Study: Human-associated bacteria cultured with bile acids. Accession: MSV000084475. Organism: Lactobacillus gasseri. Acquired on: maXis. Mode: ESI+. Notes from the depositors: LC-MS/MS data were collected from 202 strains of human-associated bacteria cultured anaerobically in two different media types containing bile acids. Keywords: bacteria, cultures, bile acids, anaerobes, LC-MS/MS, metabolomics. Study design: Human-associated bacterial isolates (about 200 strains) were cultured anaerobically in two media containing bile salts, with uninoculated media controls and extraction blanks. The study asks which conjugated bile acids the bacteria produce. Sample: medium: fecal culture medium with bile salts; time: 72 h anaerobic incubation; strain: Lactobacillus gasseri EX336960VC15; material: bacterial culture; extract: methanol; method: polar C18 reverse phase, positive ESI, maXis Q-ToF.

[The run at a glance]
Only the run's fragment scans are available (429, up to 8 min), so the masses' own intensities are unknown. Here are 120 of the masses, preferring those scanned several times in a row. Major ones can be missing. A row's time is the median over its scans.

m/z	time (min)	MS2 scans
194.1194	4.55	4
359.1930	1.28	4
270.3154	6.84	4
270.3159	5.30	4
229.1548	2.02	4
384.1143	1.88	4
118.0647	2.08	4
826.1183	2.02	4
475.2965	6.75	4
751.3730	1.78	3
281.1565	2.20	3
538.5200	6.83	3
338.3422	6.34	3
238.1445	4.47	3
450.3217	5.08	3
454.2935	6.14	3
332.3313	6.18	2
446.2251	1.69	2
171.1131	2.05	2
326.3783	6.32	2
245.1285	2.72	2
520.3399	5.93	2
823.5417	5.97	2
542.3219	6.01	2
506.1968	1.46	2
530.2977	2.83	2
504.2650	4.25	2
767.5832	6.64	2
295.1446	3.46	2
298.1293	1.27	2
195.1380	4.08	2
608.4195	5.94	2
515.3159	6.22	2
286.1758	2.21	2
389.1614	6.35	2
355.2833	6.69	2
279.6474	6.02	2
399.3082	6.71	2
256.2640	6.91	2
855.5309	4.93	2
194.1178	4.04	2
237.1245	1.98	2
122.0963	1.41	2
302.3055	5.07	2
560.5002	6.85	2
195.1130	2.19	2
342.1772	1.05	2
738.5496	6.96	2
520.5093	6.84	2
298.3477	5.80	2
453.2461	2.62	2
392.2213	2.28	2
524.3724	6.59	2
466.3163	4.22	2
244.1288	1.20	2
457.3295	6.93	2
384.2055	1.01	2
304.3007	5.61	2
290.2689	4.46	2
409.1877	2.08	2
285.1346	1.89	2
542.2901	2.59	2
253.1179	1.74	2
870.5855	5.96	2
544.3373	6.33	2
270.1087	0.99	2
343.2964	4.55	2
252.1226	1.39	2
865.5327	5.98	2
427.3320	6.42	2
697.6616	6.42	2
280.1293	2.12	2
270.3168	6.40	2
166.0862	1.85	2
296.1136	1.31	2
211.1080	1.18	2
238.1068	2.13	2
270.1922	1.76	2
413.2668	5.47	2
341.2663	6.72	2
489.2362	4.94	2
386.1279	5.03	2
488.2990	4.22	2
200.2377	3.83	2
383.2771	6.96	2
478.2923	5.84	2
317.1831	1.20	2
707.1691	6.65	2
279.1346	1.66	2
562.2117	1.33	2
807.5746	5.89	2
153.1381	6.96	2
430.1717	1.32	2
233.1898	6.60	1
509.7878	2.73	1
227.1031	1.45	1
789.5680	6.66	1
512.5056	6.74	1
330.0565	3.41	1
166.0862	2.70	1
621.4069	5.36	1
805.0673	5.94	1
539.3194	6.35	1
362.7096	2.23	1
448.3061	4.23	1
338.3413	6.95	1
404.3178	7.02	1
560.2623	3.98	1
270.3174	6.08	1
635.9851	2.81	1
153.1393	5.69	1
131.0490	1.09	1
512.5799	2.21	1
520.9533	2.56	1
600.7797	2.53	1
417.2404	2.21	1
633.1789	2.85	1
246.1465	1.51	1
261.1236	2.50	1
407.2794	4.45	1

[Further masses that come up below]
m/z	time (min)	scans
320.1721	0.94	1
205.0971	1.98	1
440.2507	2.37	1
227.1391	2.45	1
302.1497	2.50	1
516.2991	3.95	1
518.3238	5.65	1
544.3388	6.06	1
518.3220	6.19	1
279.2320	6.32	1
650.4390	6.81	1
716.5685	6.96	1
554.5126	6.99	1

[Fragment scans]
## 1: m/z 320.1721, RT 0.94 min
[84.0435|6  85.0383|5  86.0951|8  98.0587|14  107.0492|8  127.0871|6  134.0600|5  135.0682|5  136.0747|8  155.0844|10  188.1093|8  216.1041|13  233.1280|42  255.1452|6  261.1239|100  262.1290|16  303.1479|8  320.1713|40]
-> Tentatively N=C(N)NCCCC1NC(=O)C(Cc2ccc(O)cc2)NC1=O or a related isomer (C15H21N5O3, [M+H]+). Estimated probability 0.63.
Peaks: 84.0435 C4H6NO+; 107.0492 C7H7O+; 127.0871 C6H11N2O+ (loss of C9H11N3O2); 134.0600 C8H8NO+ (loss of C7H14N4O2); 136.0747 C8H10NO+ (loss of C7H12N4O2); 155.0844 C12H11+ (loss of C3H11N5O3); 233.1280 C13H17N2O2+ (loss of C2H5N3O); 255.1452 C11H19N4O3+ (loss of C4H3N); 261.1239 C14H17N2O3+ (loss of CH5N3); 320.1713 C15H22N5O3+ precursor

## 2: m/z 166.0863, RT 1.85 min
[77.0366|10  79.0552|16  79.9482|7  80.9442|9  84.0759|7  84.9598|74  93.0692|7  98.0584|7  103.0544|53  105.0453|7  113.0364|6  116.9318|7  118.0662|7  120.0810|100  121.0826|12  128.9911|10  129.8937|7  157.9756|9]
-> Likely Phenylalanine, NC(Cc1ccccc1)C(=O)O (C9H11NO2, [M+H]+). This scan alone may not settle the call. Estimated probability 0.83.
Peaks: 93.0692 C7H9+ (loss of C2H3NO2); 103.0544 C8H7+ (loss of CH5NO2); 120.0810 C8H10N+ phenylalanine immonium
Candidates for C9H11NO2 [M+H]+, with the chance of each: 83% Phenylalanine, NC(Cc1ccccc1)C(=O)O; 17% something else

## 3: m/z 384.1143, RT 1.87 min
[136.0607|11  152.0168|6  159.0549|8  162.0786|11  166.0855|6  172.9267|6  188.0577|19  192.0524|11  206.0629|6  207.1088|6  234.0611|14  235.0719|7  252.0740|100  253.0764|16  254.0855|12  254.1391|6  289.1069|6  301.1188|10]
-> C14H17N5O8, seen as [M+H]+; assigned to S-N6-succinyladenosine, O=C(O)CC(Nc1ncnc2c1ncn2C1OC(CO)C(O)C1O)C(=O)O. Estimated probability 0.94.
Peaks: 159.0549 C9H7N2O+; 162.0786 C9H10N2O+•; 166.0855 C9H12NO2+; 188.0577 C10H8N2O2+•; 192.0524 C9H8N2O3+•; 235.0719 C11H11N2O4+ (loss of C3H7N3O4); 252.0740 C11H12N2O5+•
Candidates for C14H17N5O8 [M+H]+, with the chance of each: 94% S-N6-succinyladenosine, O=C(O)CC(Nc1ncnc2c1ncn2C1OC(CO)C(O)C1O)C(=O)O; 6% something else

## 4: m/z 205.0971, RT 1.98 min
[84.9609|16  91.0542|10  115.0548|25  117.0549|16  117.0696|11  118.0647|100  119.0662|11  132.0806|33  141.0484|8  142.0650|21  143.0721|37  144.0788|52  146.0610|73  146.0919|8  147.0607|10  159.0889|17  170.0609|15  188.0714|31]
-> C11H12N2O2, seen as [M+H]+. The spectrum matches Tryptophan, NC(Cc1c[nH]c2ccccc12)C(=O)O (MSI level 2). Belongs to Organoheterocyclic compounds / Indoles and derivatives.
Peaks: 91.0542 C7H7+ (loss of C4H6N2O2); 115.0548 C9H7+ (loss of C2H6N2O2); 117.0696 C9H9+ (loss of C2H4N2O2); 118.0647 C8H8N+ (loss of C3H5NO2); 132.0806 C9H10N+ (loss of C2H3NO2); 142.0650 C10H8N+ (loss of CH5NO2); 143.0721 C10H9N+•

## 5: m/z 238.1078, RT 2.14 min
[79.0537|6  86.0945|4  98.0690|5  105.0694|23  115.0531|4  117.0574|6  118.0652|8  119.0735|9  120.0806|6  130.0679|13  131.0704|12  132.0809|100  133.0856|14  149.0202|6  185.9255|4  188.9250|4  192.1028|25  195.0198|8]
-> Tentatively 2-[(2-methoxyacetyl)amino]-3-phenylpropanoic acid, COCC(=O)NC(Cc1ccccc1)C(=O)O or a related isomer (C12H15NO4, [M+H]+). Estimated probability 0.51. Class: Carboxylic acids and derivatives.
Peaks: 79.0537 C6H7+ (loss of C6H9NO4); 105.0694 C8H9+ (loss of C4H7NO4); 115.0531 C9H7+ (loss of C3H9NO4); 118.0652 C8H8N+ (loss of C4H8O4); 120.0806 C8H10N+ (loss of C4H6O4); 131.0704 C6H11O3+ (loss of C6H5NO); 132.0809 C9H10N+ (loss of C3H6O4)
Candidates for C12H15NO4 [M+H]+, with the chance of each: 34% 2-[(2-methoxyacetyl)amino]-3-phenylpropanoic acid, COCC(=O)NC(Cc1ccccc1)C(=O)O; 5% N-lactoyl-phenylalanine, CC(O)C(=O)NC(Cc1ccccc1)C(=O)O; 61% something else

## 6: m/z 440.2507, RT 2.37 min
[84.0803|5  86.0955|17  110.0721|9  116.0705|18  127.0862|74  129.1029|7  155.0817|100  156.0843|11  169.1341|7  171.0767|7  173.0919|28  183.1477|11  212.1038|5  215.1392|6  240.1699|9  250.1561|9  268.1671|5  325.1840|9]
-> Tentatively CC(C)CC(NC(=O)C1CCCN1C(=O)CN)C(=O)NCC(=O)N1CCCC1C(=O)O or a related isomer (C20H33N5O6, [M+H]+). Estimated probability 0.51. Class: Polypeptides.
Peaks: 84.0803 C5H10N+; 86.0955 C5H12N+; 116.0705 C5H10NO2+; 127.0862 C6H11N2O+; 129.1029 C6H13N2O+; 155.0817 C7H11N2O2+; 169.1341 C9H17N2O+; 171.0767 C7H11N2O3+; 173.0919 C7H13N2O3+; 215.1392 C10H19N2O3+; 240.1699 C12H22N3O2+
Candidates for C20H33N5O6 [M+H]+, with the chance of each: 39% CC(C)CC(NC(=O)C1CCCN1C(=O)CN)C(=O)NCC(=O)N1CCCC1C(=O)O; 15% CCC(C)C(NC(=O)C1CCCN1C(=O)CN)C(=O)NCC(=O)N1CCCC1C(=O)O; 46% something else

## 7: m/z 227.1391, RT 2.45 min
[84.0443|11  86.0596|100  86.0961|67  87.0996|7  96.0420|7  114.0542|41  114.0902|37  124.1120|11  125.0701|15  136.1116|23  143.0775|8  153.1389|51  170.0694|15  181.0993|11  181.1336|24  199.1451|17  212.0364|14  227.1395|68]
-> [M+H]+ of C11H18N2O3. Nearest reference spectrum cyclo(L-Leu-L-4-Hyp), CC(C)CC1NC(=O)C2CC(O)CN2C1=O; the fit is partial, so an isomer is as likely. Compound class: Organic acids and derivatives > Carboxylic acids and derivatives.
Peaks: 86.0596 C4H8NO+ (loss of C7H11NO2); 86.0961 C5H12N+ (loss of C6H7NO3); 114.0542 C5H8NO2+ (loss of C6H11NO); 114.0902 C6H12NO+ (loss of C5H7NO2); 124.1120 C8H14N+ (loss of C3H5NO3); 136.1116 C9H14N+ (loss of C2H5NO3); 153.1389 C9H17N2+ (loss of C2H2O3); 181.1336 C10H17N2O+ (loss of CH2O2); 227.1395 C11H19N2O3+ precursor

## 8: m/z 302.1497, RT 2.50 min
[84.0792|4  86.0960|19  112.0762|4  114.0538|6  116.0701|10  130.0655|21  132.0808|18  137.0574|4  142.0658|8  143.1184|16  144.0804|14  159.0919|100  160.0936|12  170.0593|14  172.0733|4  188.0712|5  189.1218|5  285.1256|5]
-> Likely trp-pro, NC(Cc1c[nH]c2ccccc12)C(=O)N1CCCC1C(=O)O or a close isomer (C16H19N3O3, [M+H]+). Estimated probability 0.77. Class: Carboxylic acids and derivatives.
Peaks: 86.0960 C5H12N+; 114.0538 C5H8NO2+ (loss of C11H12N2O); 116.0701 C5H10NO2+ (loss of C11H10N2O); 130.0655 C9H8N+ (loss of C7H12N2O3); 132.0808 C9H10N+ (loss of C7H10N2O3); 142.0658 C10H8N+ (loss of C6H12N2O3); 143.1184 C7H15N2O+ (loss of C9H5NO2); 144.0804 C10H10N+ (loss of C6H10N2O3); 159.0919 C10H11N2+ (loss of C6H9NO3); 170.0593 C11H8NO+ (loss of C5H12N2O2); 188.0712 C11H10NO2+ (loss of C5H10N2O)

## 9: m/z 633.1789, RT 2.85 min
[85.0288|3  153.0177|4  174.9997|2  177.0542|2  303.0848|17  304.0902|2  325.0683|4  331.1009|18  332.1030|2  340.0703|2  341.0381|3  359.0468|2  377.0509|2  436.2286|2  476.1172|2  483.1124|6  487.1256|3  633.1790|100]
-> Likely Neohesperidin, COc1ccc(C2CC(=O)c3c(O)cc(OC4OC(CO)C(O)C(O)C4OC4OC(C)C(O)C(O)C4O)cc3O2)cc1O or a close isomer (C28H34O15, [M+Na]+). Estimated probability 0.85. Class: Flavonoids.
Peaks: 85.0288 C4H5O2+; 153.0177 C7H5O4+; 174.9997 C7H4NaO4+; 177.0542 C10H9O3+; 359.0468 C10H15O14+; 377.0509 C17H13O10+; 476.1172 C19H24O14+•; 633.1790 C28H34NaO15+ precursor
Candidates for C28H34O15 [M+Na]+, with the chance of each: 9% Neohesperidin, COc1ccc(C2CC(=O)c3c(O)cc(OC4OC(CO)C(O)C(O)C4OC4OC(C)C(O)C(O)C4O)cc3O2)cc1O; 6% Hesperidin, COc1ccc(C2CC(=O)c3c(O)cc(OC4OC(COC5OC(C)C(O)C(O)C5O)C(O)C(O)C4O)cc3O2)cc1O; 6% COc1cc(C2CC(=O)c3c(O)cc(OC4OC(CO)C(O)C(O)C4OC4OC(C)C(O)C(O)C4O)cc3O2)ccc1O; 6% COc1ccc(C=CC(=O)c2c(O)cc(OC3OC(CO)C(O)C(O)C3OC3OC(C)C(O)C(O)C3O)cc2O)cc1O; 4% Clematin, COc1cc(C2CC(=O)c3c(O)cc(OC4OC(COC5OC(C)C(O)C(O)C5O)C(O)C(O)C4O)cc3O2)ccc1O; 69% something else

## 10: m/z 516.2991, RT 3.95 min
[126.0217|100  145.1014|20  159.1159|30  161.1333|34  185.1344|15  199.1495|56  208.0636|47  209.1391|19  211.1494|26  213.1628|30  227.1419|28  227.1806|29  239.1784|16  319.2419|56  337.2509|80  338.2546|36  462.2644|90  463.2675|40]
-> Tentative: Taurocholic acid (C26H45NO7S, [M+H]+), CC(CCC(=O)NCCS(=O)(=O)O)C1CCC2C3C(O)CC4CC(O)CCC4(C)C3CC(O)C12C, or a close isomer. Ambiguous: taurohyocholic acid (CC(CCC(=O)NCCS(=O)(=O)O)C1CCC2C3C(O)C(O)C4CC(O)CCC4(C)C3CCC12C) fits too. Class: Steroids and steroid derivatives.
Peaks: 126.0217 C2H8NO3S+; 145.1014 C11H13+; 159.1159 C12H15+; 208.0636 C7H14NO4S+; 213.1628 C16H21+; 227.1419 C16H19O+; 319.2419 C24H31+; 337.2509 C24H33O+; 462.2644 C26H40NO4S+ (loss of 3 H2O)

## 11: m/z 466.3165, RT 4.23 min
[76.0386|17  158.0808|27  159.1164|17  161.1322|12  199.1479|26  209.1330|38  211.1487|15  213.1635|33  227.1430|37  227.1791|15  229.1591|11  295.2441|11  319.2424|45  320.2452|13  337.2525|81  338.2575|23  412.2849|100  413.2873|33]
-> [M+H]+, C26H43NO6, CC(CCC(O)=NCC(=O)O)C1CCC2C3C(O)CC4CC(O)CCC4(C)C3CC(O)C12C, glycocholic acid [level 2]. Belongs to Lipids and lipid-like molecules / Steroids and steroid derivatives.
Peaks: 158.0808 C7H12NO3+; 159.1164 C12H15+; 161.1322 C12H17+; 199.1479 C15H19+; 209.1330 C16H17+; 211.1487 C16H19+; 213.1635 C16H21+; 227.1430 C16H19O+; 227.1791 C17H23+; 229.1591 C16H21O+; 319.2424 C24H31+; 337.2525 C24H33O+; 412.2849 C26H38NO3+ (loss of 3 H2O)

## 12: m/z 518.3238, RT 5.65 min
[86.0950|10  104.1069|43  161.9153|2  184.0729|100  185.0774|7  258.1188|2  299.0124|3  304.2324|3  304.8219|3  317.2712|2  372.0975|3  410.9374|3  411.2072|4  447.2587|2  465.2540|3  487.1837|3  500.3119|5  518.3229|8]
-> LPC 18:3, C26H48NO7P, [M+H]+; lysophosphatidylcholine by its class-specific fragments.
Peaks: 104.1069 C5H14NO+; 184.0729 C5H15NO4P+; 500.3119 C26H47NO6P+ (loss of H2O); 518.3229 C26H49NO7P+ precursor

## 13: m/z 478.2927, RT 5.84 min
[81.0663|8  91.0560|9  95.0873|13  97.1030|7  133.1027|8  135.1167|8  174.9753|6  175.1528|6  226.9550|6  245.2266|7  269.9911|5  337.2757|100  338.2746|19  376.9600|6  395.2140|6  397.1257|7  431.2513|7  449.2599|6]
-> Lipid: LPE 18:2 (C23H44NO7P, [M+H]+). The chain is known only by its carbons and double bonds.
Peaks: 135.1167 C10H15+; 245.2266 C18H29+

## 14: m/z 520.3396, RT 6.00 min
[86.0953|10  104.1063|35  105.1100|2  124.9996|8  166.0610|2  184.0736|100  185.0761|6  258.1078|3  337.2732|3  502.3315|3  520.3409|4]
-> Level 3: LPC 18:2 | C26H50NO7P | [M+H]+. Double-bond position and branching are not determined.
Peaks: 86.0953 C5H12N+; 104.1063 C5H14NO+; 124.9996 C2H6O4P+; 184.0736 C5H15NO4P+; 520.3409 C26H51NO7P+ precursor

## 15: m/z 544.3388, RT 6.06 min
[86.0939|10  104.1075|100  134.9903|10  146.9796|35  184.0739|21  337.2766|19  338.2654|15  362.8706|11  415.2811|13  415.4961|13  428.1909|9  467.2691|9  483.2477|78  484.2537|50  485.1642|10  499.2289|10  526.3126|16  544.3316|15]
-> A weak lead: LPC 20:4, C28H50NO7P, [M+H]+.

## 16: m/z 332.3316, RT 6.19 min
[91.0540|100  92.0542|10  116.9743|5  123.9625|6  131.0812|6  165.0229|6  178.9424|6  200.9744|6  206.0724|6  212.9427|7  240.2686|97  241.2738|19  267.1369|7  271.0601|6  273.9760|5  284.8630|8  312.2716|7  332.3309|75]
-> Tentatively Benzyl-dimethyl-tetradecylammonium, CCCCCCCCCCCCCC[N+](C)(C)Cc1ccccc1 or a related isomer (C23H42N, [M]+). Estimated probability 0.59. Class: Benzene and substituted derivatives. This scan alone may not settle the call.
Peaks: 91.0540 C7H7+; 240.2686 C16H34N+ (loss of C7H8); 332.3309 C23H42N+ precursor

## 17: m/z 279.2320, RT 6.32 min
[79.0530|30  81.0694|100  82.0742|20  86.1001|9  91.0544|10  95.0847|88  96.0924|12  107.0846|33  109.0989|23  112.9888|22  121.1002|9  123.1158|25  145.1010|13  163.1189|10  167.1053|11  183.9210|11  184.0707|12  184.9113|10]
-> A weak lead: FA 18:3, C18H30O2, [M+H]+. Estimated probability 0.56.
Peaks: 81.0694 C6H9+ (loss of C12H22O2); 91.0544 C7H7+ (loss of C11H24O2); 95.0847 C7H11+ (loss of C11H20O2); 107.0846 C8H11+ (loss of C10H20O2); 121.1002 C9H13+ (loss of C9H18O2); 123.1158 C9H15+ (loss of C9H16O2); 145.1010 C11H13+

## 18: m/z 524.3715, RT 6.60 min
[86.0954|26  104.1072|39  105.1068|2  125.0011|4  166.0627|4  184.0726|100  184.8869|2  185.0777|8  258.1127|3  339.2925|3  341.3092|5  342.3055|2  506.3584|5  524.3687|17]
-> lysophosphatidylcholine; LPC 18:0; C26H54NO7P; [M+H]+. Branching and the place of the chain on the backbone are not determined.
Peaks: 86.0954 C5H12N+; 104.1072 C5H14NO+; 166.0627 C5H13NO3P+; 184.0726 C5H15NO4P+; 506.3584 C26H53NO6P+ (loss of H2O); 524.3687 C26H55NO7P+ precursor

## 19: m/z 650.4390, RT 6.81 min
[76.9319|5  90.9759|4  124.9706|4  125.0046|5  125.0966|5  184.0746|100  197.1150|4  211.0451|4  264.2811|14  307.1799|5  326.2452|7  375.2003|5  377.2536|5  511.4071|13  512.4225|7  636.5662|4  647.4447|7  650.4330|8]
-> Probably PC 25:1;O, C33H64NO9P, as [M+H]+. Estimated probability 0.74.
Peaks: 125.0966 C8H13O+; 184.0746 C12H10NO+; 326.2452 C15H37NO4P+; 512.4225 C30H59NO3P+ (loss of C3H6O6); 650.4330 C33H65NO9P+ precursor

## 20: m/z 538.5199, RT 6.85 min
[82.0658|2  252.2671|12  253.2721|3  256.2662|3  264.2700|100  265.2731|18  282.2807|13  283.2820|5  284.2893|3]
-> [M+H]+ of Cer 18:1;O2/16:0, C34H67NO3 (rule-based lipid annotation). Double-bond positions are not determined.
Peaks: 252.2671 C17H34N+

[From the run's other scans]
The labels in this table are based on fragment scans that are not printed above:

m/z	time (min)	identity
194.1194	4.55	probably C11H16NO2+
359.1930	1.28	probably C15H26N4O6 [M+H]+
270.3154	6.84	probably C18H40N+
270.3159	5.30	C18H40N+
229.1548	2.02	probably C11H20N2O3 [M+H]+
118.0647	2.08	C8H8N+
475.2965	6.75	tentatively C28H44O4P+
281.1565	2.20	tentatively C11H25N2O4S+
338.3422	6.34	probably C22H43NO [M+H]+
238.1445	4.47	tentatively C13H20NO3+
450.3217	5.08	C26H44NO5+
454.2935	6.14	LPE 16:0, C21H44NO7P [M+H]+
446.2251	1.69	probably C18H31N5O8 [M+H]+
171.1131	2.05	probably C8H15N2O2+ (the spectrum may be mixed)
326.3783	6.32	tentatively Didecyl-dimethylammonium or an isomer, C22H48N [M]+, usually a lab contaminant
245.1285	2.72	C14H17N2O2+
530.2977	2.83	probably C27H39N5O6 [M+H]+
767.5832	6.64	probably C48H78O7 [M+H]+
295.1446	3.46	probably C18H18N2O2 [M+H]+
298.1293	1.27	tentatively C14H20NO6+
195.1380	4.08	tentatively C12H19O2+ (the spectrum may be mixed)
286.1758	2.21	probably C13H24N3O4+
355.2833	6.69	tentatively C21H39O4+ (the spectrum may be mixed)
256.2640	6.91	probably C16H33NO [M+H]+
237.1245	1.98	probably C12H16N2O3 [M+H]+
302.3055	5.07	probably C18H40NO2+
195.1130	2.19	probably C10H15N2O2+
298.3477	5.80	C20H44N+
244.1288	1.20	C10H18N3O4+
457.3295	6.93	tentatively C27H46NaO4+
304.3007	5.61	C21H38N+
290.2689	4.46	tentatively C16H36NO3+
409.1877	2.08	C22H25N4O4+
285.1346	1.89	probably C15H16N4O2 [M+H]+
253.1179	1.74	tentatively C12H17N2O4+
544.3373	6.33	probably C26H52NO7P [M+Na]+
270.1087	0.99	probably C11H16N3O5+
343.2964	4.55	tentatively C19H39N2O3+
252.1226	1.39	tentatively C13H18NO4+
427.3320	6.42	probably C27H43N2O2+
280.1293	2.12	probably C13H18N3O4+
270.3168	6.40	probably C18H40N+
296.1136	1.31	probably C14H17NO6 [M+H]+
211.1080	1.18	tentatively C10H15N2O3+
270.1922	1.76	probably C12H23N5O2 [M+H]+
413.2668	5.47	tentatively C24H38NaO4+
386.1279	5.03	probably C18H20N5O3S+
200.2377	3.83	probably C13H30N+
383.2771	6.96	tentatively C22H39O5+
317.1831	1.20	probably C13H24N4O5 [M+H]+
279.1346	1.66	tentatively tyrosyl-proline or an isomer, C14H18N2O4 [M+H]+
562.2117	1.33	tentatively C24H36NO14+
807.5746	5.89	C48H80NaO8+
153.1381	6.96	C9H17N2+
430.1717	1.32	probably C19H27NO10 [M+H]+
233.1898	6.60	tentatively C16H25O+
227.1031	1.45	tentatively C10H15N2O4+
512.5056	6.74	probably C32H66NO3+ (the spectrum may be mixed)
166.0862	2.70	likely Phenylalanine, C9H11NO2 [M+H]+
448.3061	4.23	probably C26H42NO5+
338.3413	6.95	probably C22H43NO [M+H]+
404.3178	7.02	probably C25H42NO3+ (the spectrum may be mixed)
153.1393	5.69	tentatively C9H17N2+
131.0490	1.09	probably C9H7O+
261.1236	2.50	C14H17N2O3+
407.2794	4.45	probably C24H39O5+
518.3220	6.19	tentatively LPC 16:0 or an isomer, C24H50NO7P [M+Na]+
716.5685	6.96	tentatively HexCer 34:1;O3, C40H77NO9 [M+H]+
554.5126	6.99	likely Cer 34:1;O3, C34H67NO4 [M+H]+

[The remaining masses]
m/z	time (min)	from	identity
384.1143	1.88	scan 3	S-N6-succinyladenosine, C14H17N5O8 [M+H]+
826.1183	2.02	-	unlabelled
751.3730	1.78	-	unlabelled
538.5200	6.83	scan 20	Cer 18:1;O2/16:0, C34H67NO3 [M+H]+
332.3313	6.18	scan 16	tentatively Benzyl-dimethyl-tetradecylammonium or an isomer, C23H42N [M]+, usually a lab contaminant
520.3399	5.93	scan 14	LPC 18:2, C26H50NO7P [M+H]+
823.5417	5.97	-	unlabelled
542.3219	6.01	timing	probably [M+Na]+ of the molecule that gives 520.3399 (LPC 18:2)
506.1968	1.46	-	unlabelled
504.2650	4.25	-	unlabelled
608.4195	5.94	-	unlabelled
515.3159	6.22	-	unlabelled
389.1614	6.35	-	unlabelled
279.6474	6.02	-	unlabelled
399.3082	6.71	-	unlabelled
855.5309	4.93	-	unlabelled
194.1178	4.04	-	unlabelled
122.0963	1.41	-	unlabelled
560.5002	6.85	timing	probably [M+Na]+ of the molecule that gives 538.5200 (Cer 18:1;O2/16:0)
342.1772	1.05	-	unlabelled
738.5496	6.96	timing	probably [M+Na]+ of the molecule that gives 716.5685 (tentatively HexCer 34:1;O3)
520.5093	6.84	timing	probably [M+H-H2O]+ of the molecule that gives 538.5200 (Cer 18:1;O2/16:0)
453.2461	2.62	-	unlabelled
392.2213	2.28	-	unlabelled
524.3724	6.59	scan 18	LPC 18:0, C26H54NO7P [M+H]+
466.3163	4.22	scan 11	putatively glycocholic acid, C26H43NO6 [M+H]+
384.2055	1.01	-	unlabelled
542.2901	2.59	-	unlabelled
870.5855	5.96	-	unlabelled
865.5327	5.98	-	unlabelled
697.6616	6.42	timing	probably [2M+Na]+ of the molecule that gives 338.3422 (C22H43NO)
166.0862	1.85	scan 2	likely Phenylalanine, C9H11NO2 [M+H]+
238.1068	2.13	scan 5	tentatively 2-[(2-methoxyacetyl)amino]-3-phenylpropanoic acid or an isomer, C12H15NO4 [M+H]+
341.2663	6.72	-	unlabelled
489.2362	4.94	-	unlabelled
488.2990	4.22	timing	probably [M+Na]+ of the molecule that gives 466.3163 (putatively glycocholic acid)
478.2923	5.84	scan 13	LPE 18:2, C23H44NO7P [M+H]+
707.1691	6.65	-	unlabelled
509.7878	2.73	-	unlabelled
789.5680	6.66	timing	probably [M+Na]+ of the molecule that gives 767.5832 (C48H78O7)
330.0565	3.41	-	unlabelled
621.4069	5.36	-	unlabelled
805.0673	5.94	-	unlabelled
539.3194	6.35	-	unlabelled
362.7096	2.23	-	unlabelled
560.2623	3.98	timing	probably [M+2Na-H]+ of the molecule that gives 516.2991 (tentatively Taurocholic acid or an isomer)
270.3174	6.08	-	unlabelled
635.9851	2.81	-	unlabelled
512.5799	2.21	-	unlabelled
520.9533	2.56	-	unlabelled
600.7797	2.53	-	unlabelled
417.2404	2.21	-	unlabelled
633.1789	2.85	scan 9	likely Neohesperidin or an isomer, C28H34O15 [M+Na]+
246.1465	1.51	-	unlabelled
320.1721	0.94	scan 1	tentatively N=C(N)NCCCC1NC(=O)C(Cc2ccc(O)cc2)NC1=O or an isomer, C15H21N5O3 [M+H]+
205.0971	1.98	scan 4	putatively Tryptophan, C11H12N2O2 [M+H]+
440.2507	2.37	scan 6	tentatively CC(C)CC(NC(=O)C1CCCN1C(=O)CN)C(=O)NCC(=O)N1CCCC1C(=O)O or an isomer, C20H33N5O6 [M+H]+
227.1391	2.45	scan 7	tentatively cyclo(L-Leu-L-4-Hyp) or an isomer, C11H18N2O3 [M+H]+
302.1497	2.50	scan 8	likely trp-pro or an isomer, C16H19N3O3 [M+H]+
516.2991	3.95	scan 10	tentatively Taurocholic acid or an isomer, C26H45NO7S [M+H]+
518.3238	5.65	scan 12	LPC 18:3, C26H48NO7P [M+H]+
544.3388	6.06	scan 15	tentatively LPC 20:4, C28H50NO7P [M+H]+
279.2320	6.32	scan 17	tentatively FA 18:3, C18H30O2 [M+H]+
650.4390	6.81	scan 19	likely PC 25:1;O, C33H64NO9P [M+H]+

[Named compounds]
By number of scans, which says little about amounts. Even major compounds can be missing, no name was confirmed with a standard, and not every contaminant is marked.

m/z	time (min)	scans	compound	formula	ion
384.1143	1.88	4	S-N6-succinyladenosine	C14H17N5O8	[M+H]+
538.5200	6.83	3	Cer 18:1;O2/16:0	C34H67NO3	[M+H]+
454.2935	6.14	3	LPE 16:0	C21H44NO7P	[M+H]+
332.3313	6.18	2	tentatively Benzyl-dimethyl-tetradecylammonium or an isomer, usually a lab contaminant	C23H42N	[M]+
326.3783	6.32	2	tentatively Didecyl-dimethylammonium or an isomer, usually a lab contaminant	C22H48N	[M]+
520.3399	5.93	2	LPC 18:2	C26H50NO7P	[M+H]+
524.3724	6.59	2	LPC 18:0	C26H54NO7P	[M+H]+
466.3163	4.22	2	putatively glycocholic acid	C26H43NO6	[M+H]+
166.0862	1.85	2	likely Phenylalanine	C9H11NO2	[M+H]+
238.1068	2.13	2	tentatively 2-[(2-methoxyacetyl)amino]-3-phenylpropanoic acid or an isomer	C12H15NO4	[M+H]+
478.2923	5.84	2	LPE 18:2	C23H44NO7P	[M+H]+
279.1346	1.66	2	tentatively tyrosyl-proline or an isomer	C14H18N2O4	[M+H]+
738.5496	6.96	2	tentatively HexCer 34:1;O3	C40H77NO9	probably [M+Na]+
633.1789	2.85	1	likely Neohesperidin or an isomer	C28H34O15	[M+Na]+
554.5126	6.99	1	likely Cer 34:1;O3	C34H67NO4	[M+H]+
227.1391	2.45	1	tentatively cyclo(L-Leu-L-4-Hyp) or an isomer	C11H18N2O3	[M+H]+
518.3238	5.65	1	LPC 18:3	C26H48NO7P	[M+H]+
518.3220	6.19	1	tentatively LPC 16:0 or an isomer	C24H50NO7P	[M+Na]+
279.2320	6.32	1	tentatively FA 18:3	C18H30O2	[M+H]+
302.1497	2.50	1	likely trp-pro or an isomer	C16H19N3O3	[M+H]+
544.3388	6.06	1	tentatively LPC 20:4	C28H50NO7P	[M+H]+
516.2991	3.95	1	tentatively Taurocholic acid or an isomer	C26H45NO7S	[M+H]+
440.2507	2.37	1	tentatively CC(C)CC(NC(=O)C1CCCN1C(=O)CN)C(=O)NCC(=O)N1CCCC1C(=O)O or an isomer	C20H33N5O6	[M+H]+
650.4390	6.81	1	likely PC 25:1;O	C33H64NO9P	[M+H]+
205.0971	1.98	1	putatively Tryptophan	C11H12N2O2	[M+H]+
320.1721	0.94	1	tentatively N=C(N)NCCCC1NC(=O)C(Cc2ccc(O)cc2)NC1=O or an isomer	C15H21N5O3	[M+H]+